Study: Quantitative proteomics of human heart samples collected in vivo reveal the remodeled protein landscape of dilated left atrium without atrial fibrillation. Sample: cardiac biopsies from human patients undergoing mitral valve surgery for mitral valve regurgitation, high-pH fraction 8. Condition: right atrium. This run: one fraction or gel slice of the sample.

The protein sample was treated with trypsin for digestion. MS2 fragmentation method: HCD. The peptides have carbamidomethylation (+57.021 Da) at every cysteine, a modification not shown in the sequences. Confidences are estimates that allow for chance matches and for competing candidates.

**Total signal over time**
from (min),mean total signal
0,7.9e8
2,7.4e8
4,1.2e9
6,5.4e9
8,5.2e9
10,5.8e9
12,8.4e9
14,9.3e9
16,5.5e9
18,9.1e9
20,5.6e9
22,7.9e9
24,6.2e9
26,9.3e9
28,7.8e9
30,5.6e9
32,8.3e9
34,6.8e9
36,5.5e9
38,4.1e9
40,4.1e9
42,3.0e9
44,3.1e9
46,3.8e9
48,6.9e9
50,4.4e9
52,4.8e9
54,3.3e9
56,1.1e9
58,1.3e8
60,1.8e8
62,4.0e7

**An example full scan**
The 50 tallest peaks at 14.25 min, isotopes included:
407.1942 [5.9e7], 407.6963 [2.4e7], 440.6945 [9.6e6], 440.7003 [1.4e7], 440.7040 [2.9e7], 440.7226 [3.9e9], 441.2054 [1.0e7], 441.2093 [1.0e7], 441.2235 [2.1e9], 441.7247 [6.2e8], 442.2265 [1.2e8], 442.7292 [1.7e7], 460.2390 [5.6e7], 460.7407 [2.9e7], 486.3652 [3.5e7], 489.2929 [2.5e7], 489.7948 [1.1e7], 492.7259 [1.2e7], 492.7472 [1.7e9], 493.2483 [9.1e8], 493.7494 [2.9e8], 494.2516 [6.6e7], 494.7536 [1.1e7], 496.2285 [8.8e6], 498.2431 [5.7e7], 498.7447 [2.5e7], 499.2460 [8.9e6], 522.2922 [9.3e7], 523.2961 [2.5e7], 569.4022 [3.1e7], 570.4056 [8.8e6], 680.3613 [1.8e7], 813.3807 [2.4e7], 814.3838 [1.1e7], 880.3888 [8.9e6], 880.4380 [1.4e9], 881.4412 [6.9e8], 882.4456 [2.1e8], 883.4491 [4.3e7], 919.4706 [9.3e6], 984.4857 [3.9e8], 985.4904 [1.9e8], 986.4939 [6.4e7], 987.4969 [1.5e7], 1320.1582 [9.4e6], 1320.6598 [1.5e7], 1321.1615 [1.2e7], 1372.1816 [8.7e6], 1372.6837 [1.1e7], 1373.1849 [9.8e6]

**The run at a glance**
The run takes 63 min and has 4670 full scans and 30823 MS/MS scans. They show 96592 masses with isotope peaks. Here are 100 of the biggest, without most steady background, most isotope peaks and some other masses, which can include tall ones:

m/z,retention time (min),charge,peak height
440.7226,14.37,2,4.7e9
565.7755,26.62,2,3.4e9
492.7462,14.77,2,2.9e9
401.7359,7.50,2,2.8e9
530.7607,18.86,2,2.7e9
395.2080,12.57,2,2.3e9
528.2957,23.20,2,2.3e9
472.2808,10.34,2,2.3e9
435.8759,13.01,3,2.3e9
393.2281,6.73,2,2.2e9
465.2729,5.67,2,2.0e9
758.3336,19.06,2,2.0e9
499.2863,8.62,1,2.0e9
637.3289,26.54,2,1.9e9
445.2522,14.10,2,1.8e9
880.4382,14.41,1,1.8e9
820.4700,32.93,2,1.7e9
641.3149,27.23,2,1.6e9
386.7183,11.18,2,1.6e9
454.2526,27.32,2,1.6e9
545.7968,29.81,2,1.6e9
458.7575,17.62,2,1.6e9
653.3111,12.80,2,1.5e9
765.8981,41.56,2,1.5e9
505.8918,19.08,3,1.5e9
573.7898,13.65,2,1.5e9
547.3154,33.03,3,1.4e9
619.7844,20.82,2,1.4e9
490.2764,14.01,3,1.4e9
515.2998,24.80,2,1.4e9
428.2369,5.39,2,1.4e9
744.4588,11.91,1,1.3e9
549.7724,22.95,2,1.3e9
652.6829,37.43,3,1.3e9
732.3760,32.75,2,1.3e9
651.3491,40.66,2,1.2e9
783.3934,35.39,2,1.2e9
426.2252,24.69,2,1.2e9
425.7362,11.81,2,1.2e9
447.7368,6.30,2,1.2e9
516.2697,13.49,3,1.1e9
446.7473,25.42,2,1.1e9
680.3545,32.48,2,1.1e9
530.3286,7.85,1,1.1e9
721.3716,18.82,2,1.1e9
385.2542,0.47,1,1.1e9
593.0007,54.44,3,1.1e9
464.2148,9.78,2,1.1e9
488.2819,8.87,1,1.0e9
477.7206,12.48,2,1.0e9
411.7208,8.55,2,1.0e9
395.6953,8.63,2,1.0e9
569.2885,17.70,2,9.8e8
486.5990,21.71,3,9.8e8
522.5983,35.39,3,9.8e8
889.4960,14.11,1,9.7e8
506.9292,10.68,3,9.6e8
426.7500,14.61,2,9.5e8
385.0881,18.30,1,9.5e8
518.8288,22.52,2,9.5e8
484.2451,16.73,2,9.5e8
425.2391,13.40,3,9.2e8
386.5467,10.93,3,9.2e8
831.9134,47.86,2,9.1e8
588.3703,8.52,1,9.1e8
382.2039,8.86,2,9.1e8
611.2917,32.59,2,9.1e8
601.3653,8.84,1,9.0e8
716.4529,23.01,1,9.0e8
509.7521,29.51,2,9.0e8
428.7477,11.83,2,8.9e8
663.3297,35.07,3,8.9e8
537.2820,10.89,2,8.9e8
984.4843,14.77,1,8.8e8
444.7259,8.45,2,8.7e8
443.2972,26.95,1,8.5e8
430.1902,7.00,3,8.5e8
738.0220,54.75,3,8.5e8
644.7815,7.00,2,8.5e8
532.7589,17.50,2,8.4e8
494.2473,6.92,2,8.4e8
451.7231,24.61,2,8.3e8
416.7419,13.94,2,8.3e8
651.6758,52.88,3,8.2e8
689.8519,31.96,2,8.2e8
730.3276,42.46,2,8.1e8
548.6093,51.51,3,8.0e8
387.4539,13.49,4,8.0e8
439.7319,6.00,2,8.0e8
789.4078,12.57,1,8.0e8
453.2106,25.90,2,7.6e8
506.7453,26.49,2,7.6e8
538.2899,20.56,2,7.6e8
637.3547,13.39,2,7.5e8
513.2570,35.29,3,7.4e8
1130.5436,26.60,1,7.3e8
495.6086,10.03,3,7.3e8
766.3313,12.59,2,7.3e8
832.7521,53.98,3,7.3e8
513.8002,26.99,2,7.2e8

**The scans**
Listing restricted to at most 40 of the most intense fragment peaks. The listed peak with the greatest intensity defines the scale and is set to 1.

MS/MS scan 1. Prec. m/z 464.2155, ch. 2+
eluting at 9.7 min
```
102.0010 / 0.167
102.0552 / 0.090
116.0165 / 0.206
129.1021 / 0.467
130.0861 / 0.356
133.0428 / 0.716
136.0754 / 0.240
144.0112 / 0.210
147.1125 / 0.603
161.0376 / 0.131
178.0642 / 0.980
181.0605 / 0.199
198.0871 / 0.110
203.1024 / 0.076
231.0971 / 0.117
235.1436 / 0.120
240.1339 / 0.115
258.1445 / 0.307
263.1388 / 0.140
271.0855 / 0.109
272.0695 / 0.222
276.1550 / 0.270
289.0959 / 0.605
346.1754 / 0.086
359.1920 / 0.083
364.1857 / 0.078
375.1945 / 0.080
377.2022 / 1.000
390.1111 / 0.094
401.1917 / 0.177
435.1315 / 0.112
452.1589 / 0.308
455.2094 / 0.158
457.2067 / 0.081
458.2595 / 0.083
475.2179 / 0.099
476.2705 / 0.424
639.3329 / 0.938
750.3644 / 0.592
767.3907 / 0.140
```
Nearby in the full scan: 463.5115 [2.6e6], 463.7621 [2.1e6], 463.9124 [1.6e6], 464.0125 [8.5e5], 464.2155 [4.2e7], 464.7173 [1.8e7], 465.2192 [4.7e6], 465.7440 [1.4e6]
First choice: CQYVTEK (confidence 0.99)
From: Fructose-bisphosphate aldolase A (ALDOA, P04075) (or a close relative)
Marked peaks: 147.1125 y1 | 276.1550 y2 | 377.2022 y3 | 476.2705 y4 | 639.3329 y5 | 767.3907 y6 | 289.0959 b2 | 452.1589 b3 | 129.1021 y1-18 | 130.0861 y1-17 | 258.1445 y2-18 | 359.1920 y3-18 | 458.2595 y4-18 | 750.3644 y6-17 | 375.1945 y6-18^2 | 271.0855 b2-18 | 272.0695 b2-17 | 435.1315 b3-17 | 133.0428 a1 | 455.2094 parent-18^2 | 203.1024 int. TE-28 | 231.0971 int. TE | 235.1436 int. YV-28 | 263.1388 int. YV | 346.1754 int. YVT-18 | 364.1857 int. YVT | 102.0552 immonium E | 136.0754 immonium Y

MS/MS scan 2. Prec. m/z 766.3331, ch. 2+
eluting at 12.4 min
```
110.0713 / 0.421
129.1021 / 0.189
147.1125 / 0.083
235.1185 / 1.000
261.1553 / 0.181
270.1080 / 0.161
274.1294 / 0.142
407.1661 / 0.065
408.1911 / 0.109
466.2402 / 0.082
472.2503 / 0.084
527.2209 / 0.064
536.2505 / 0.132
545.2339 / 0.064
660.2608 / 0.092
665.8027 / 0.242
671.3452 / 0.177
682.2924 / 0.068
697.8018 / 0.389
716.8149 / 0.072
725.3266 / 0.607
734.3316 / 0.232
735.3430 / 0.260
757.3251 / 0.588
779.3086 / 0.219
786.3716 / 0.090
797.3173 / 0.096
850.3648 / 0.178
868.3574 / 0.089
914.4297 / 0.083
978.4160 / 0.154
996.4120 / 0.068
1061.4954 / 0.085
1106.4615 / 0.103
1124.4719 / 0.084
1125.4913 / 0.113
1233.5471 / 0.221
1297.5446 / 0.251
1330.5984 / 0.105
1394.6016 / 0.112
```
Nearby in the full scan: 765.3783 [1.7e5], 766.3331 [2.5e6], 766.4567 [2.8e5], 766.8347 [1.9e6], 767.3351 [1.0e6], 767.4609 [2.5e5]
First choice: HPGDFGADAQGAM[Oxidation]NK (confidence 0.99)
From: Myoglobin (MB, P02144)
Marked peaks: 147.1125 y1 | 261.1553 y2 | 408.1911 y3 | 536.2505 y5 | 735.3430 y7 | 850.3648 y8 | 1125.4913 y11 | 1297.5446 y13 | 1394.6016 y14 | 697.8018 y14^2 | 235.1185 b2 | 407.1661 b4 | 682.2924 b7 | 797.3173 b8 | 868.3574 b9 | 996.4120 b10 | 527.2209 b11^2 | 1124.4719 b12 | 129.1021 y1-18 | 472.2503 y5-64 | 671.3452 y7-64 | 786.3716 y8-64 | 914.4297 y10-64 | 1061.4954 y11-64 | 1233.5471 y13-64 | 1330.5984 y14-64 | 665.8027 y14-64^2 | 274.1294 b3-18 | 779.3086 b8-18 | 1106.4615 b12-18 | 734.3316 parent-64^2 | 757.3251 parent-18^2 | 270.1080 int. PGD | 545.2339 int. PGDFGA | 110.0713 immonium H

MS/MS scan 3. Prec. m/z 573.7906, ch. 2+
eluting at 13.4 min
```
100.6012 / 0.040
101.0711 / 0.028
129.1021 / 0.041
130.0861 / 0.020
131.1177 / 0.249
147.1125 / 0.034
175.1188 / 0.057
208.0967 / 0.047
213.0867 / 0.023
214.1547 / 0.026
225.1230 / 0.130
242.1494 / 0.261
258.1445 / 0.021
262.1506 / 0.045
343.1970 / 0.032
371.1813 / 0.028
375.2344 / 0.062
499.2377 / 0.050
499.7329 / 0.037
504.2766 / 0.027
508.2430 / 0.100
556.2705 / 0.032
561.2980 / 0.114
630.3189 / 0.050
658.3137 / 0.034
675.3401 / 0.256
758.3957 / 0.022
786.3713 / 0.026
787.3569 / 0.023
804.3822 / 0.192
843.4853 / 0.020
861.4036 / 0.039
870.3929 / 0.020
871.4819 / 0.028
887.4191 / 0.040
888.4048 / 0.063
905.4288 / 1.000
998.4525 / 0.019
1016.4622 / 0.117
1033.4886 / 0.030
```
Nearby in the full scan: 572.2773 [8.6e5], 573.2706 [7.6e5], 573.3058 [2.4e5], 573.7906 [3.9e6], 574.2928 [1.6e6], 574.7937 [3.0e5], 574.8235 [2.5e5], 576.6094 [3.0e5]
First choice: LQTENGELSR (confidence 0.99)
From: Myosin-7 (MYH7, P12883)
Marked peaks: 175.1188 y1 | 262.1506 y2 | 375.2344 y3 | 504.2766 y4 | 561.2980 y5 | 675.3401 y6 | 804.3822 y7 | 905.4288 y8 | 1033.4886 y9 | 242.1494 b2 | 343.1970 b3 | 658.3137 y6-17 | 786.3713 y7-18 | 787.3569 y7-17 | 887.4191 y8-18 | 888.4048 y8-17 | 1016.4622 y9-17 | 508.2430 y9-18^2 | 225.1230 b2-17 | 214.1547 a2 | 101.0711 immonium Q

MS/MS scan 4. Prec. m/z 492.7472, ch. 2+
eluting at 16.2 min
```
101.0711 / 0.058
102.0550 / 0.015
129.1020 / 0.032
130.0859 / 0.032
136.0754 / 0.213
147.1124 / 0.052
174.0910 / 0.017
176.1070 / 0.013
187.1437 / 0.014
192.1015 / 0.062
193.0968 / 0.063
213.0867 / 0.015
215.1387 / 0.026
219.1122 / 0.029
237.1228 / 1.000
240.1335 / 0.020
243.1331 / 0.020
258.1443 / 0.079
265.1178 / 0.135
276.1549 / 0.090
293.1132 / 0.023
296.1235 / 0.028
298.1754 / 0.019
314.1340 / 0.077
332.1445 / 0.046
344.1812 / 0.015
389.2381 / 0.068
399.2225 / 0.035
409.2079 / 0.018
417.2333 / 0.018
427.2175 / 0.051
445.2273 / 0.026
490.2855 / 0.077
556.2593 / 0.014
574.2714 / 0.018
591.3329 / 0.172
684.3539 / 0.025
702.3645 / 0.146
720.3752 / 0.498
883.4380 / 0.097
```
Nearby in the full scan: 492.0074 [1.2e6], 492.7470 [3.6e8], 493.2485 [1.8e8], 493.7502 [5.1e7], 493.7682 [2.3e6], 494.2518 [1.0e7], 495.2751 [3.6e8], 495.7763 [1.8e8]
First choice: TYETTLEK (confidence 0.99)
From: Albumin (ALB, P02768)
Marked peaks: 147.1124 y1 | 276.1549 y2 | 389.2381 y3 | 490.2855 y4 | 591.3329 y5 | 720.3752 y6 | 883.4380 y7 | 265.1178 b2 | 129.1020 y1-18 | 130.0859 y1-17 | 258.1443 y2-18 | 702.3645 y6-18 | 237.1228 a2 | 187.1437 int. TL-28 | 215.1387 int. TL | 243.1331 int. LE | 293.1132 int. YE | 314.1340 int. ETT-18 | 332.1445 int. ETT | 344.1812 int. TLE | 445.2273 int. ETTL | 102.0550 immonium E | 136.0754 immonium Y

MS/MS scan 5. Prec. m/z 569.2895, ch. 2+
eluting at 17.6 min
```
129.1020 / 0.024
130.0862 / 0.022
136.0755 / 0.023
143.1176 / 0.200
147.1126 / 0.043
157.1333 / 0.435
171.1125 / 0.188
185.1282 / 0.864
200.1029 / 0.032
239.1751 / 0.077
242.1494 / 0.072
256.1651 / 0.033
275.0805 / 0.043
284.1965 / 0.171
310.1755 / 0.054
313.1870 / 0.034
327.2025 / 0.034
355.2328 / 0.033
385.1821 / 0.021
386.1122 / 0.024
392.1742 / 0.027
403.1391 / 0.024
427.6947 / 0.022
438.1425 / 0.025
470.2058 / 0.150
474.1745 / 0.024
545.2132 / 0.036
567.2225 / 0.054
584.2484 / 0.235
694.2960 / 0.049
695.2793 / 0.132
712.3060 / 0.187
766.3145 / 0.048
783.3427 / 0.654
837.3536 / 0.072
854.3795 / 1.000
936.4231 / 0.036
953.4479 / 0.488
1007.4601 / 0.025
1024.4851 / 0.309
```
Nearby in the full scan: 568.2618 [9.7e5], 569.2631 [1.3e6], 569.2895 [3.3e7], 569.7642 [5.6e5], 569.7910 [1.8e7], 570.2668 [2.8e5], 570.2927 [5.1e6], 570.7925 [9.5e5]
First choice: IAVAAQNCYK (confidence 0.99)
From: Triosephosphate isomerase (TPI1, P60174)
Marked peaks: 147.1126 y1 | 310.1755 y2 | 470.2058 y3 | 584.2484 y4 | 712.3060 y5 | 783.3427 y6 | 392.1742 y6^2 | 854.3795 y7 | 427.6947 y7^2 | 953.4479 y8 | 1024.4851 y9 | 185.1282 b2 | 284.1965 b3 | 355.2328 b4 | 129.1020 y1-18 | 130.0862 y1-17 | 567.2225 y4-17 | 695.2793 y5-17 | 766.3145 y6-17 | 837.3536 y7-17 | 936.4231 y8-17 | 1007.4601 y9-17 | 157.1333 a2 | 143.1176 int. AV-28 | 171.1125 int. AV | 200.1029 int. AQ | 242.1494 int. AVA | 275.0805 int. NC | 313.1870 int. AVAA | 385.1821 int. AAQN | 403.1391 int. QNC | 438.1425 int. NCY | 474.1745 int. AQNC | 136.0755 immonium Y

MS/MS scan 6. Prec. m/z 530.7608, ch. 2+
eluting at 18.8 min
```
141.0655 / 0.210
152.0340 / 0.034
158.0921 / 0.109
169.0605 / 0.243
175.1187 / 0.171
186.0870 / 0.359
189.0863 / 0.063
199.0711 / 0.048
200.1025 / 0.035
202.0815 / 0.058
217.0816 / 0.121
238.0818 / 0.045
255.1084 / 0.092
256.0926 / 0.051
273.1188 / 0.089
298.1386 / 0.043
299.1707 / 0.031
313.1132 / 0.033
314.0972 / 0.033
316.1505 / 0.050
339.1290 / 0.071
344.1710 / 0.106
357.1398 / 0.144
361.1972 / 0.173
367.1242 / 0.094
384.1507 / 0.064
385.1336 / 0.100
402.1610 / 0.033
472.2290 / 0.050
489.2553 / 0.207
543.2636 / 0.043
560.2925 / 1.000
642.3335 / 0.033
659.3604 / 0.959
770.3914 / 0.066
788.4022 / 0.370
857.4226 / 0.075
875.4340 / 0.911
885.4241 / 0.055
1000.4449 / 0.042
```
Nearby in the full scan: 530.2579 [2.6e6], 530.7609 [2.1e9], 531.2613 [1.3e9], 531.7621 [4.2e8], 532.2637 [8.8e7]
First choice: ANSEVAQWR (confidence 0.99)
From: Myosin-6 (MYH6, P13533) (or a close relative)
Marked peaks: 175.1187 y1 | 361.1972 y2 | 489.2553 y3 | 560.2925 y4 | 659.3604 y5 | 788.4022 y6 | 875.4340 y7 | 186.0870 b2 | 273.1188 b3 | 402.1610 b4 | 344.1710 y2-17 | 472.2290 y3-17 | 543.2636 y4-17 | 642.3335 y5-17 | 770.3914 y6-18 | 857.4226 y7-18 | 169.0605 b2-17 | 255.1084 b3-18 | 256.0926 b3-17 | 384.1507 b4-18 | 385.1336 b4-17 | 158.0921 a2 | 189.0863 int. SE-28 | 199.0711 int. SE-18 | 200.1025 int. AQ | 202.0815 int. NS | 217.0816 int. SE | 298.1386 int. SEV-18 | 299.1707 int. VAQ | 316.1505 int. SEV

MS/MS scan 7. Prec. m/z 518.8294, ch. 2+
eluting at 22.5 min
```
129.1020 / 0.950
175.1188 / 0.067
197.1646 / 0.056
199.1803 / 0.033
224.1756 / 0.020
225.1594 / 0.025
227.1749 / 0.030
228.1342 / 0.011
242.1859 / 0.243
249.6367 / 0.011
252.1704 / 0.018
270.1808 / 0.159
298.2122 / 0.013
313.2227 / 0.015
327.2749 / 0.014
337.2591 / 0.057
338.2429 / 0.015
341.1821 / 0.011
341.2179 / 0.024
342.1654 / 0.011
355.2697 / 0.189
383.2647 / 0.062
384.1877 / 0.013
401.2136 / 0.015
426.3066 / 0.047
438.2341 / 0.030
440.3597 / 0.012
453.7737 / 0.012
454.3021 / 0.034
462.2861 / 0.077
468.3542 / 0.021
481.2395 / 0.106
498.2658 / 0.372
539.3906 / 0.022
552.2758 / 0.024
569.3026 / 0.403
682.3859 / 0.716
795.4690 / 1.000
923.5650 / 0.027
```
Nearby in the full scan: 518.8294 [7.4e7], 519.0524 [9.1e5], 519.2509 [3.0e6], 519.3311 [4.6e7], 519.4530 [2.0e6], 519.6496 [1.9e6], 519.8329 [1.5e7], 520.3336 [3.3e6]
First choice: IKIIAPPER (confidence 0.99)
From: Actin, aortic smooth muscle (ACTA2, P62736) (or a close relative)
Marked peaks: 175.1188 y1 | 401.2136 y3 | 498.2658 y4 | 249.6367 y4^2 | 569.3026 y5 | 682.3859 y6 | 795.4690 y7 | 923.5650 y8 | 462.2861 y8^2 | 242.1859 b2 | 355.2697 b3 | 468.3542 b4 | 539.3906 b5 | 384.1877 y3-17 | 481.2395 y4-17 | 552.2758 y5-17 | 453.7737 y8-17^2 | 224.1756 b2-18 | 225.1594 b2-17 | 337.2591 b3-18 | 338.2429 b3-17 | 327.2749 a3 | 440.3597 a4 | 199.1803 int. II-28 | 227.1749 int. II | 298.2122 int. IIA | 426.3066 int. KIIA

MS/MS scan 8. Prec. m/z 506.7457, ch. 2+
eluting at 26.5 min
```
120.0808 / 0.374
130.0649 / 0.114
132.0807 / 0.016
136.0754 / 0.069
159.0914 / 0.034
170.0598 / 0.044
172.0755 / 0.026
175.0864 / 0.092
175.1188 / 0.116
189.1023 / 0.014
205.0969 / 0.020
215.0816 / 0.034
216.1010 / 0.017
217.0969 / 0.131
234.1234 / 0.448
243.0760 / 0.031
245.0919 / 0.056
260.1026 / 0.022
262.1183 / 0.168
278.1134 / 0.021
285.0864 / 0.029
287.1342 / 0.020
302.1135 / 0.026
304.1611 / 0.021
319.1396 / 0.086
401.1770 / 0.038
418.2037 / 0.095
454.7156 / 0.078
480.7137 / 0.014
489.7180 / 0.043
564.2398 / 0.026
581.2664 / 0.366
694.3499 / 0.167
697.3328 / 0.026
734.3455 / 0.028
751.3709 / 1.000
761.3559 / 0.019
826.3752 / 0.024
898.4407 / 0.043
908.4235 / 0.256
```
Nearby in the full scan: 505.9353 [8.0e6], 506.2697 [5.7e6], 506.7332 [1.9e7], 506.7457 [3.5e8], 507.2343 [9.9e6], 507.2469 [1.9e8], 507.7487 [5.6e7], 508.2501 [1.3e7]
First choice: NFGLYNER (confidence 0.99)
From: Aspartate aminotransferase, cytoplasmic (GOT1, P17174)
Marked peaks: 175.1188 y1 | 304.1611 y2 | 418.2037 y3 | 581.2664 y4 | 694.3499 y5 | 751.3709 y6 | 898.4407 y7 | 262.1183 b2 | 319.1396 b3 | 287.1342 y2-17 | 401.1770 y3-17 | 564.2398 y4-17 | 734.3455 y6-17 | 245.0919 b2-17 | 302.1135 b3-17 | 234.1234 a2 | 205.0969 int. FG | 278.1134 int. YN | 120.0808 immonium F | 136.0754 immonium Y

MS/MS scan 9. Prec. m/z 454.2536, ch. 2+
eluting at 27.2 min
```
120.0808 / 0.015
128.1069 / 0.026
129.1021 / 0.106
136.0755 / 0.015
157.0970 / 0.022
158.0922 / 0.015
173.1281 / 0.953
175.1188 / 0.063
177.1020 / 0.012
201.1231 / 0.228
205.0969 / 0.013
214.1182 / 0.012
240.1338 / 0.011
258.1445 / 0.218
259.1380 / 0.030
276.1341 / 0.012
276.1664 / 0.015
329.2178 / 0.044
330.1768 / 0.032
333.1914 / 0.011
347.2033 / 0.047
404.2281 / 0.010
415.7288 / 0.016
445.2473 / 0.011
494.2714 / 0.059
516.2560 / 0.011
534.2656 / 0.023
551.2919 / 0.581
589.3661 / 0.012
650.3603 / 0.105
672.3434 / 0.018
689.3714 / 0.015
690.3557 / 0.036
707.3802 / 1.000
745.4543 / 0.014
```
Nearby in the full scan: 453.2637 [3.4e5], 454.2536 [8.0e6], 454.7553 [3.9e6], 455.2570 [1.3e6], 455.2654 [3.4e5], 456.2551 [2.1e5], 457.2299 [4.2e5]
First choice: SLGVGFATR (confidence 0.99)
From: Fatty acid-binding protein, heart (FABP3, P05413)
Marked peaks: 175.1188 y1 | 276.1664 y2 | 347.2033 y3 | 494.2714 y4 | 551.2919 y5 | 650.3603 y6 | 707.3802 y7 | 201.1231 b2 | 258.1445 b3 | 158.0922 y1-17 | 259.1380 y2-17 | 330.1768 y3-17 | 534.2656 y5-17 | 689.3714 y7-18 | 690.3557 y7-17 | 240.1338 b3-18 | 173.1281 a2 | 445.2473 parent-18^2 | 129.1021 int. GV-28 | 157.0970 int. GV | 177.1020 int. GF-28 | 205.0969 int. GF | 214.1182 int. GVG | 276.1341 int. GFA | 120.0808 immonium F

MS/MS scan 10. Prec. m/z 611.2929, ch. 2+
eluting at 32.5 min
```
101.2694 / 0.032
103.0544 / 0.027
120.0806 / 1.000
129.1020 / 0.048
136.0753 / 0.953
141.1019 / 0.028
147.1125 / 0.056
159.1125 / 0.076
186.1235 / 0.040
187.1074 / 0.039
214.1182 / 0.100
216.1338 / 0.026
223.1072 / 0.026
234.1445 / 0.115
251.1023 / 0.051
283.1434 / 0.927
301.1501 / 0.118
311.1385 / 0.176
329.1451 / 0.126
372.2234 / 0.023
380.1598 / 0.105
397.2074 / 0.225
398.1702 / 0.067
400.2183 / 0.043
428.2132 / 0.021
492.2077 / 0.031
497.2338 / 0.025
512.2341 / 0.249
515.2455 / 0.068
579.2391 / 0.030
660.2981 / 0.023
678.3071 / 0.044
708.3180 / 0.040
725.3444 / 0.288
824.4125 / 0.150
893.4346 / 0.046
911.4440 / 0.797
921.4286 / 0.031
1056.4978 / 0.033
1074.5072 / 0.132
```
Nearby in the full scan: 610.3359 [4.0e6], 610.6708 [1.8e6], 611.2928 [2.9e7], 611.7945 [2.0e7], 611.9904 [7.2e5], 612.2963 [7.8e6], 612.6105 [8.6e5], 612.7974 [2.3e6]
First choice: FYSVNVDYSK (confidence 0.99)
From: Cytochrome c oxidase subunit NDUFA4 (NDUFA4, O00483)
Marked peaks: 147.1125 y1 | 234.1445 y2 | 397.2074 y3 | 512.2341 y4 | 725.3444 y6 | 824.4125 y7 | 911.4440 y8 | 1074.5072 y9 | 311.1385 b2 | 398.1702 b3 | 497.2338 b4 | 129.1020 y1-18 | 216.1338 y2-18 | 708.3180 y6-17 | 893.4346 y8-18 | 1056.4978 y9-18 | 380.1598 b3-18 | 283.1434 a2 | 159.1125 int. SV-28 | 186.1235 int. VN-28 | 187.1074 int. SV | 214.1182 int. VN | 223.1072 int. YS-28 | 251.1023 int. YS | 301.1501 int. SVN | 329.1451 int. NVD | 400.2183 int. SVNV | 428.2132 int. VNVD | 492.2077 int. NVDY | 120.0806 immonium F | 136.0753 immonium Y

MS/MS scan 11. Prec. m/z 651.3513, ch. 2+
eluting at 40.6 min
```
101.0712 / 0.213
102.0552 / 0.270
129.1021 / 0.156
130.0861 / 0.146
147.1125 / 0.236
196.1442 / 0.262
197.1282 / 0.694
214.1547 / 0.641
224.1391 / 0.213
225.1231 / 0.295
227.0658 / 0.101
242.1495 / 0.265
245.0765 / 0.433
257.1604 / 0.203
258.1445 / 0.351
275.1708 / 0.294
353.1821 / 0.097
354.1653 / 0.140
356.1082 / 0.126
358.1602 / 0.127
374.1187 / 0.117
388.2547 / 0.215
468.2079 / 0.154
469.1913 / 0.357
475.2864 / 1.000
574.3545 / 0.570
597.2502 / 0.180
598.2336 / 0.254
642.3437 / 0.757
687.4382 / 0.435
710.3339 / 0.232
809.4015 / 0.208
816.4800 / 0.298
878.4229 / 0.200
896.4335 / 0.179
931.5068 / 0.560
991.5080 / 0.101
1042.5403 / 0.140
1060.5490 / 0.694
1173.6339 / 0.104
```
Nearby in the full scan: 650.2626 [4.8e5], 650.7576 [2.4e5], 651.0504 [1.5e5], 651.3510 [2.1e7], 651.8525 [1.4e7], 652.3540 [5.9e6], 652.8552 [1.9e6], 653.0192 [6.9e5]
First choice: QLEDELVSLQK (confidence 0.99)
From: Tropomyosin alpha-1 chain (TPM1, P09493)
Marked peaks: 147.1125 y1 | 275.1708 y2 | 388.2547 y3 | 475.2864 y4 | 574.3545 y5 | 687.4382 y6 | 816.4800 y7 | 931.5068 y8 | 1060.5490 y9 | 1173.6339 y10 | 242.1495 b2 | 129.1021 y1-18 | 130.0861 y1-17 | 257.1604 y2-18 | 258.1445 y2-17 | 1042.5403 y9-18 | 224.1391 b2-18 | 225.1231 b2-17 | 353.1821 b3-18 | 354.1653 b3-17 | 468.2079 b4-18 | 469.1913 b4-17 | 597.2502 b5-18 | 598.2336 b5-17 | 710.3339 b6-18 | 809.4015 b7-18 | 896.4335 b8-18 | 101.0712 a1 | 214.1547 a2 | 642.3437 parent-18^2 | 227.0658 int. ED-18 | 245.0765 int. ED | 356.1082 int. EDE-18 | 358.1602 int. LED | 374.1187 int. EDE | 102.0552 immonium E

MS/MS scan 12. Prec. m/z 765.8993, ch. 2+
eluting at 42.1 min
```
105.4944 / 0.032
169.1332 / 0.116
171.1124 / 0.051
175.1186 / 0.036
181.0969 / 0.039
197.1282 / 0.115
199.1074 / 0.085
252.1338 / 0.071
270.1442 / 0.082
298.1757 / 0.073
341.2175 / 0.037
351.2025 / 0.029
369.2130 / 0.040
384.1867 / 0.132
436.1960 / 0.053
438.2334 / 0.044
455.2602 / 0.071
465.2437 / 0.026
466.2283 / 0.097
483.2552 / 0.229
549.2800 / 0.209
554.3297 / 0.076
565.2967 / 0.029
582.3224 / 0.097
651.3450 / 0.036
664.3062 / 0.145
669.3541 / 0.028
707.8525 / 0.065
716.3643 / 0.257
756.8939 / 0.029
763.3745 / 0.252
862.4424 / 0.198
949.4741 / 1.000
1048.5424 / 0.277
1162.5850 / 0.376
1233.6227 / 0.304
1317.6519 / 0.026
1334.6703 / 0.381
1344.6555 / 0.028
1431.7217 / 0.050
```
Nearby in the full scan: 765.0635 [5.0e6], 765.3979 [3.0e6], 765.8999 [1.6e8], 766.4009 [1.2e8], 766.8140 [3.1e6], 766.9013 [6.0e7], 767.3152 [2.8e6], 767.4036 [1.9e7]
First choice: VPTANVSVVDLTCR (confidence 0.99)
From: Glyceraldehyde-3-phosphate dehydrogenase (GAPDH, P04406)
Marked peaks: 175.1186 y1 | 436.1960 y3 | 549.2800 y4 | 664.3062 y5 | 763.3745 y6 | 862.4424 y7 | 949.4741 y8 | 1048.5424 y9 | 1162.5850 y10 | 1233.6227 y11 | 1334.6703 y12 | 1431.7217 y13 | 716.3643 y13^2 | 197.1282 b2 | 298.1757 b3 | 369.2130 b4 | 483.2552 b5 | 582.3224 b6 | 669.3541 b7 | 1317.6519 y12-17 | 707.8525 y13-17^2 | 351.2025 b4-18 | 465.2437 b5-18 | 466.2283 b5-17 | 565.2967 b6-17 | 651.3450 b7-18 | 169.1332 a2 | 341.2175 a4 | 455.2602 a5 | 554.3297 a6 | 756.8939 parent-18^2 | 171.1124 int. PT-28 | 181.0969 int. PT-18 | 199.1074 int. PT | 252.1338 int. PTA-18 | 270.1442 int. PTA | 384.1867 int. PTAN

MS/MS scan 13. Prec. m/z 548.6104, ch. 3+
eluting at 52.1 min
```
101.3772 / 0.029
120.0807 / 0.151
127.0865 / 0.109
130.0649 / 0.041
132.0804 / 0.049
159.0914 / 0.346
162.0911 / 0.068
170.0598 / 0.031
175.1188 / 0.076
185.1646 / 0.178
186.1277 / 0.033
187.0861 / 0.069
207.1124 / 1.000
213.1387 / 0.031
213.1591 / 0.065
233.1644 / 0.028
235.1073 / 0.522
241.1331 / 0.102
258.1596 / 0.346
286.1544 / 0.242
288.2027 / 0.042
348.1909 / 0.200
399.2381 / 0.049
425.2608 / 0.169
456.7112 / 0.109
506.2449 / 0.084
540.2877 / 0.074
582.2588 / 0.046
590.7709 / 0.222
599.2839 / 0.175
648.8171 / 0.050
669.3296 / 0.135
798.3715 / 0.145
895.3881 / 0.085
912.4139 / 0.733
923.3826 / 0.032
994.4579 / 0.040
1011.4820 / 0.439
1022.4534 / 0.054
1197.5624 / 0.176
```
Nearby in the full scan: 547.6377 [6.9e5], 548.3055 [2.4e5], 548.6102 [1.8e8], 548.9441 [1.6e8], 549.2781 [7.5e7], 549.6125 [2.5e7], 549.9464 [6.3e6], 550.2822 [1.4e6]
First choice: SFLVWVNEEDHLR (confidence 0.99)
From: Creatine kinase M-type (CKM, P06732)
Marked peaks: 175.1188 y1 | 288.2027 y2 | 425.2608 y3 | 540.2877 y4 | 669.3296 y5 | 798.3715 y6 | 912.4139 y7 | 456.7112 y7^2 | 1011.4820 y8 | 506.2449 y8^2 | 1197.5624 y9 | 599.2839 y9^2 | 648.8171 y10^2 | 235.1073 b2 | 348.1909 b3 | 895.3881 y7-17 | 994.4579 y8-17 | 590.7709 y9-17^2 | 207.1124 a2 | 185.1646 int. LV-28 | 213.1591 int. LV | 258.1596 int. VW-28 | 286.1544 int. VW | 399.2381 int. LVW | 120.0807 immonium F | 159.0914 immonium W

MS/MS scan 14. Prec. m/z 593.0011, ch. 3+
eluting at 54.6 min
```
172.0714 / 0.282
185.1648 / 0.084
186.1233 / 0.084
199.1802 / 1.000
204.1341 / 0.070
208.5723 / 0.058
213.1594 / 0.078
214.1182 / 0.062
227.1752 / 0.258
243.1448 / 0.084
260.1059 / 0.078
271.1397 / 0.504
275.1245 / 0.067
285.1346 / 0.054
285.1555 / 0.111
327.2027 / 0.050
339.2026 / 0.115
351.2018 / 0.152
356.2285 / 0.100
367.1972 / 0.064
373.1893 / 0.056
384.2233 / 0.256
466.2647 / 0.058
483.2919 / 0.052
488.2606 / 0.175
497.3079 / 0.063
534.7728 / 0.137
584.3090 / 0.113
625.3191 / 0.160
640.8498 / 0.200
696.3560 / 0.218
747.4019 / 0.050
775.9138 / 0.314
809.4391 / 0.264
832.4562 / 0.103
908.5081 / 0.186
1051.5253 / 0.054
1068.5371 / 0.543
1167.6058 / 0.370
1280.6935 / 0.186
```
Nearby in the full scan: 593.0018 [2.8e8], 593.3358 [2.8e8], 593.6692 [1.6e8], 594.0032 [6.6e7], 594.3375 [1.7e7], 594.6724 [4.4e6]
First choice: LLGNVLVCVLAHHFGK (confidence 0.99)
From: Hemoglobin subunit beta (HBB, P68871) (or a close relative)
Marked peaks: 204.1341 y2 | 351.2018 y3 | 488.2606 y4 | 625.3191 y5 | 696.3560 y6 | 809.4391 y7 | 908.5081 y8 | 1068.5371 y9 | 534.7728 y9^2 | 1167.6058 y10 | 584.3090 y10^2 | 1280.6935 y11 | 640.8498 y11^2 | 747.4019 y13^2 | 775.9138 y14^2 | 832.4562 y15^2 | 227.1752 b2 | 497.3079 b5 | 186.1233 y2-18 | 199.1802 a2 | 172.0714 int. GN | 185.1648 int. VL-28 | 213.1594 int. VL | 214.1182 int. NV | 260.1059 int. VC | 271.1397 int. GNV | 275.1245 int. HH | 285.1346 int. HF | 285.1555 int. LGN | 327.2027 int. NVL | 373.1893 int. LVC | 384.2233 int. LGNV

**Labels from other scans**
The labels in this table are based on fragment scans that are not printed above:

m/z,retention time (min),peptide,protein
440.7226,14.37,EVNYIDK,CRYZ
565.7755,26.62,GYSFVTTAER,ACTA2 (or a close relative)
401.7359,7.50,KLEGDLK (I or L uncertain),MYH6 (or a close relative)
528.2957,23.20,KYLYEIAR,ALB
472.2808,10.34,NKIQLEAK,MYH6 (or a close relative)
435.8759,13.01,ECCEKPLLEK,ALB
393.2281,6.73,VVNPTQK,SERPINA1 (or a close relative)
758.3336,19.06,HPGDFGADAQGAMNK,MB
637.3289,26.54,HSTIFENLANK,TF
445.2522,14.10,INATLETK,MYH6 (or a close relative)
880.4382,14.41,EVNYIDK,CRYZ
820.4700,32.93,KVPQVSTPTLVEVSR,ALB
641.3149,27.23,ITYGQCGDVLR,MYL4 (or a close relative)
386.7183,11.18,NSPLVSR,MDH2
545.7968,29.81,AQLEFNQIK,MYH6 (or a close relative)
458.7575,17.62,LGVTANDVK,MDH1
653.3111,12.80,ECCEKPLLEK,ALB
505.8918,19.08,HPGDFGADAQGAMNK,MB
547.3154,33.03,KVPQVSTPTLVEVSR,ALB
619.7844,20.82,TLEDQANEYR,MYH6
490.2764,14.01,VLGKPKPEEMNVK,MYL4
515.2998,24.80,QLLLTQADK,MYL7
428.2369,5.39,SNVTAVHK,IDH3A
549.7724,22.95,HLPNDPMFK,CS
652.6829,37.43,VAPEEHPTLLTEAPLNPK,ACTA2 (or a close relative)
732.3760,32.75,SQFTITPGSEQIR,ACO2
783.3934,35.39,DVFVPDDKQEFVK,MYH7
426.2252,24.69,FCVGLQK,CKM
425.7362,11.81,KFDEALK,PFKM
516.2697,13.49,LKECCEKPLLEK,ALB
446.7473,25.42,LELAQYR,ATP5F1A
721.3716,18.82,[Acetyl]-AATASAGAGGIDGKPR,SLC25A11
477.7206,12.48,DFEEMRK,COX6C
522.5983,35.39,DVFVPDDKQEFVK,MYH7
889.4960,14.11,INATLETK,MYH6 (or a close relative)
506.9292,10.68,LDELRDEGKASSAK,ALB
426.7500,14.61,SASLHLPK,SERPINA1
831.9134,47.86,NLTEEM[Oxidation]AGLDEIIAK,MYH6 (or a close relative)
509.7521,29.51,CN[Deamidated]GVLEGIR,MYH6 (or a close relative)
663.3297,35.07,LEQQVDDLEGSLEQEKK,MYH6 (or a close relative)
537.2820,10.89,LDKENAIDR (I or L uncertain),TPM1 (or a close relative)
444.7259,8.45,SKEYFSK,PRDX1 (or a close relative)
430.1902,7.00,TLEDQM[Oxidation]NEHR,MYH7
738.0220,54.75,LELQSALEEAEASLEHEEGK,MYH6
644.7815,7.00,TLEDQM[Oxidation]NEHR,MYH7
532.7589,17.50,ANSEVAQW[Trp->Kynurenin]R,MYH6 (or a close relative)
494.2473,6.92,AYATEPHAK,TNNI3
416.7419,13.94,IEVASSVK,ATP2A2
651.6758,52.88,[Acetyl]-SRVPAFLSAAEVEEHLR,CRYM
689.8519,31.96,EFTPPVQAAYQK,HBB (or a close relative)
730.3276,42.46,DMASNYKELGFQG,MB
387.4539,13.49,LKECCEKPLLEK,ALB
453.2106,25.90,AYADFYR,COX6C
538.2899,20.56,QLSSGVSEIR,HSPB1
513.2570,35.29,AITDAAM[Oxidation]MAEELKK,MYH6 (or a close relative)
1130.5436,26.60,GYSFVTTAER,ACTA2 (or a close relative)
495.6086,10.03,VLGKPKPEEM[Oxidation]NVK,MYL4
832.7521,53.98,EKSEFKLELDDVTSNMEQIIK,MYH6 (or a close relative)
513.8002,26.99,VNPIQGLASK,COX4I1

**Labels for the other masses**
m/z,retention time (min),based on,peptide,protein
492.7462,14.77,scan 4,TYETTLEK,ALB
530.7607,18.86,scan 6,ANSEVAQWR,MYH6 (or a close relative)
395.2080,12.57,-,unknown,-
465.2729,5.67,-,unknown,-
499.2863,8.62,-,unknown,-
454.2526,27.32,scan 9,SLGVGFATR,FABP3
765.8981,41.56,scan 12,VPTANVSVVDLTCR,GAPDH
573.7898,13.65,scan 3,LQTENGELSR,MYH7
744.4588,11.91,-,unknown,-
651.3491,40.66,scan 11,QLEDELVSLQK,TPM1
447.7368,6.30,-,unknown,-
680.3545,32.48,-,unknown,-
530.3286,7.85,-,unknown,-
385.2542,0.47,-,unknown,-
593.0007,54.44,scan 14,LLGNVLVCVLAHHFGK,HBB (or a close relative)
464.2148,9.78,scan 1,CQYVTEK,ALDOA (or a close relative)
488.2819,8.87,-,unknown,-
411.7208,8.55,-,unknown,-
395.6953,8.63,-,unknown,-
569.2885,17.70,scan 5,IAVAAQNCYK,TPI1
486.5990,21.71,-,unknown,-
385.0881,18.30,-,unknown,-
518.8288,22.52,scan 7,IKIIAPPER,ACTA2 (or a close relative)
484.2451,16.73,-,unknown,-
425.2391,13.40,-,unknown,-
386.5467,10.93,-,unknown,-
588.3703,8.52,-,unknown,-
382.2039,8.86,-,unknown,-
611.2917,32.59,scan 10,FYSVNVDYSK,NDUFA4
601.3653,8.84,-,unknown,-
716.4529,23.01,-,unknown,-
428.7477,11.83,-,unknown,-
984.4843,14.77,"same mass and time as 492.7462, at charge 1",TYETTLEK,ALB
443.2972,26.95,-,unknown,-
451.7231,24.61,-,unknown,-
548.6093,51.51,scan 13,SFLVWVNEEDHLR,CKM
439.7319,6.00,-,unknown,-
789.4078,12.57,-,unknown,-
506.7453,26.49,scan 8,NFGLYNER,GOT1
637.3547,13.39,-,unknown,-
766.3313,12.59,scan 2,HPGDFGADAQGAM[Oxidation]NK,MB

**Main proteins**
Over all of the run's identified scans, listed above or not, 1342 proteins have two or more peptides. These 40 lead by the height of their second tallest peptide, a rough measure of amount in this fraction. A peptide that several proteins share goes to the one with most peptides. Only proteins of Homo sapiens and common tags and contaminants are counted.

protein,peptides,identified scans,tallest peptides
"Myosin-6 (MYH6, P13533)",176,677,2.8e9 2.7e9 2.3e9
"Albumin (ALB, P02768)",72,221,2.9e9 2.3e9 2.3e9
"Actin, aortic smooth muscle (ACTA2, P62736) (or a close relative)",35,115,3.4e9 1.8e9 1.3e9
"Myosin light chain 4 (MYL4, P12829)",12,63,1.6e9 1.4e9 3.4e8
"Myosin-7 (MYH7, P12883)",55,153,1.5e9 1.2e9 8.5e8
"Tropomyosin alpha-1 chain (TPM1, P09493)",29,75,1.2e9 1.2e9 8.9e8
"Alpha-1-antitrypsin (SERPINA1, P01009)",16,54,2.2e9 9.5e8 5.8e8
"Hemoglobin subunit beta (HBB, P68871)",16,39,1.1e9 8.2e8 2.5e8
"Myoglobin (MB, P02144)",25,115,2.0e9 8.1e8 3.9e8
"Creatine kinase M-type (CKM, P06732)",30,124,1.2e9 8.0e8 3.9e8
"Cytochrome c oxidase subunit 6C (COX6C, P09669)",9,13,1.0e9 7.6e8 2.1e8
"Heat shock protein beta-1 (HSPB1, P04792)",9,37,7.6e8 7.1e8 6.8e8
"Elongation factor Tu, mitochondrial (TUFM, P49411)",8,16,8.1e8 7.1e8 4.9e7
"ATP synthase F(1) complex subunit alpha, mitochondrial (ATP5F1A, P25705)",20,45,1.1e9 7.0e8 4.9e8
"Protease 1 (P15636, Achromobacter lyticus), a common contaminant",12,52,6.9e8 6.7e8 2.6e8
"Troponin T, cardiac muscle (TNNT2, P45379)",18,41,7.2e8 6.7e8 4.8e8
"ATP synthase F(1) complex subunit beta, mitochondrial (ATP5F1B, P06576)",19,87,6.6e8 6.5e8 2.4e8
"Sarcoplasmic/endoplasmic reticulum calcium ATPase 2 (ATP2A2, P16615)",15,33,8.3e8 6.3e8 4.8e8
"Serotransferrin (TF, P02787)",26,59,1.9e9 5.8e8 3.9e8
"Myosin regulatory light chain 2, atrial isoform (MYL7, Q01449)",10,27,1.4e9 5.7e8 1.5e8
"Desmin (DES, P17661)",24,85,6.9e8 5.6e8 4.6e8
"Apolipoprotein A-I (APOA1, P02647)",14,22,6.0e8 5.1e8 4.5e8
"Aldehyde dehydrogenase, mitochondrial (ALDH2, P05091)",8,14,5.6e8 5.1e8 2.4e8
"Ribonuclease inhibitor (RNH1, P13489)",10,17,4.8e8 4.1e8 8.9e7
"Creatine kinase S-type, mitochondrial (CKMT2, P17540)",15,43,5.7e8 3.9e8 7.7e7
"Trifunctional enzyme subunit alpha, mitochondrial (HADHA, P40939)",12,16,6.8e8 3.9e8 3.2e7
"Troponin C, slow skeletal and cardiac muscles (TNNC1, P63316)",8,59,6.5e8 3.8e8 1.9e8
"Vimentin (VIM, P08670)",18,33,6.1e8 3.8e8 3.4e8
"Glyceraldehyde-3-phosphate dehydrogenase (GAPDH, P04406)",22,58,1.5e9 3.7e8 2.4e8
"Fructose-bisphosphate aldolase A (ALDOA, P04075)",17,44,1.1e9 3.7e8 2.6e8
"Elongation factor 1-alpha 1 (EEF1A1, P68104) (or a close relative)",6,7,1.3e9 3.6e8 1.2e7
"Malate dehydrogenase, mitochondrial (MDH2, P40926)",11,18,1.6e9 3.5e8 7.4e7
"Trifunctional enzyme subunit beta, mitochondrial (HADHB, P55084)",6,7,5.7e8 3.5e8 2.6e7
"Aconitate hydratase, mitochondrial (ACO2, Q99798)",22,31,1.3e9 3.4e8 2.5e8
"3-ketoacyl-CoA thiolase, mitochondrial (ACAA2, P42765)",8,13,3.8e8 3.4e8 2.4e7
"Pyruvate kinase PKM (PKM, P14618)",26,42,3.5e8 3.2e8 1.7e8
"Myosin-binding protein C, cardiac-type (MYBPC3, Q14896)",35,82,3.6e8 3.1e8 2.9e8
"Pyruvate dehydrogenase E1 component subunit alpha, somatic form, mitochondrial (PDHA1, P08559)",13,20,3.1e8 3.0e8 1.9e8
"ATP-dependent 6-phosphofructokinase, muscle type (PFKM, P08237)",12,25,1.2e9 2.9e8 1.8e8
"Delta-1-pyrroline-5-carboxylate dehydrogenase, mitochondrial (ALDH4A1, P30038)",5,8,3.0e8 2.8e8 1.3e7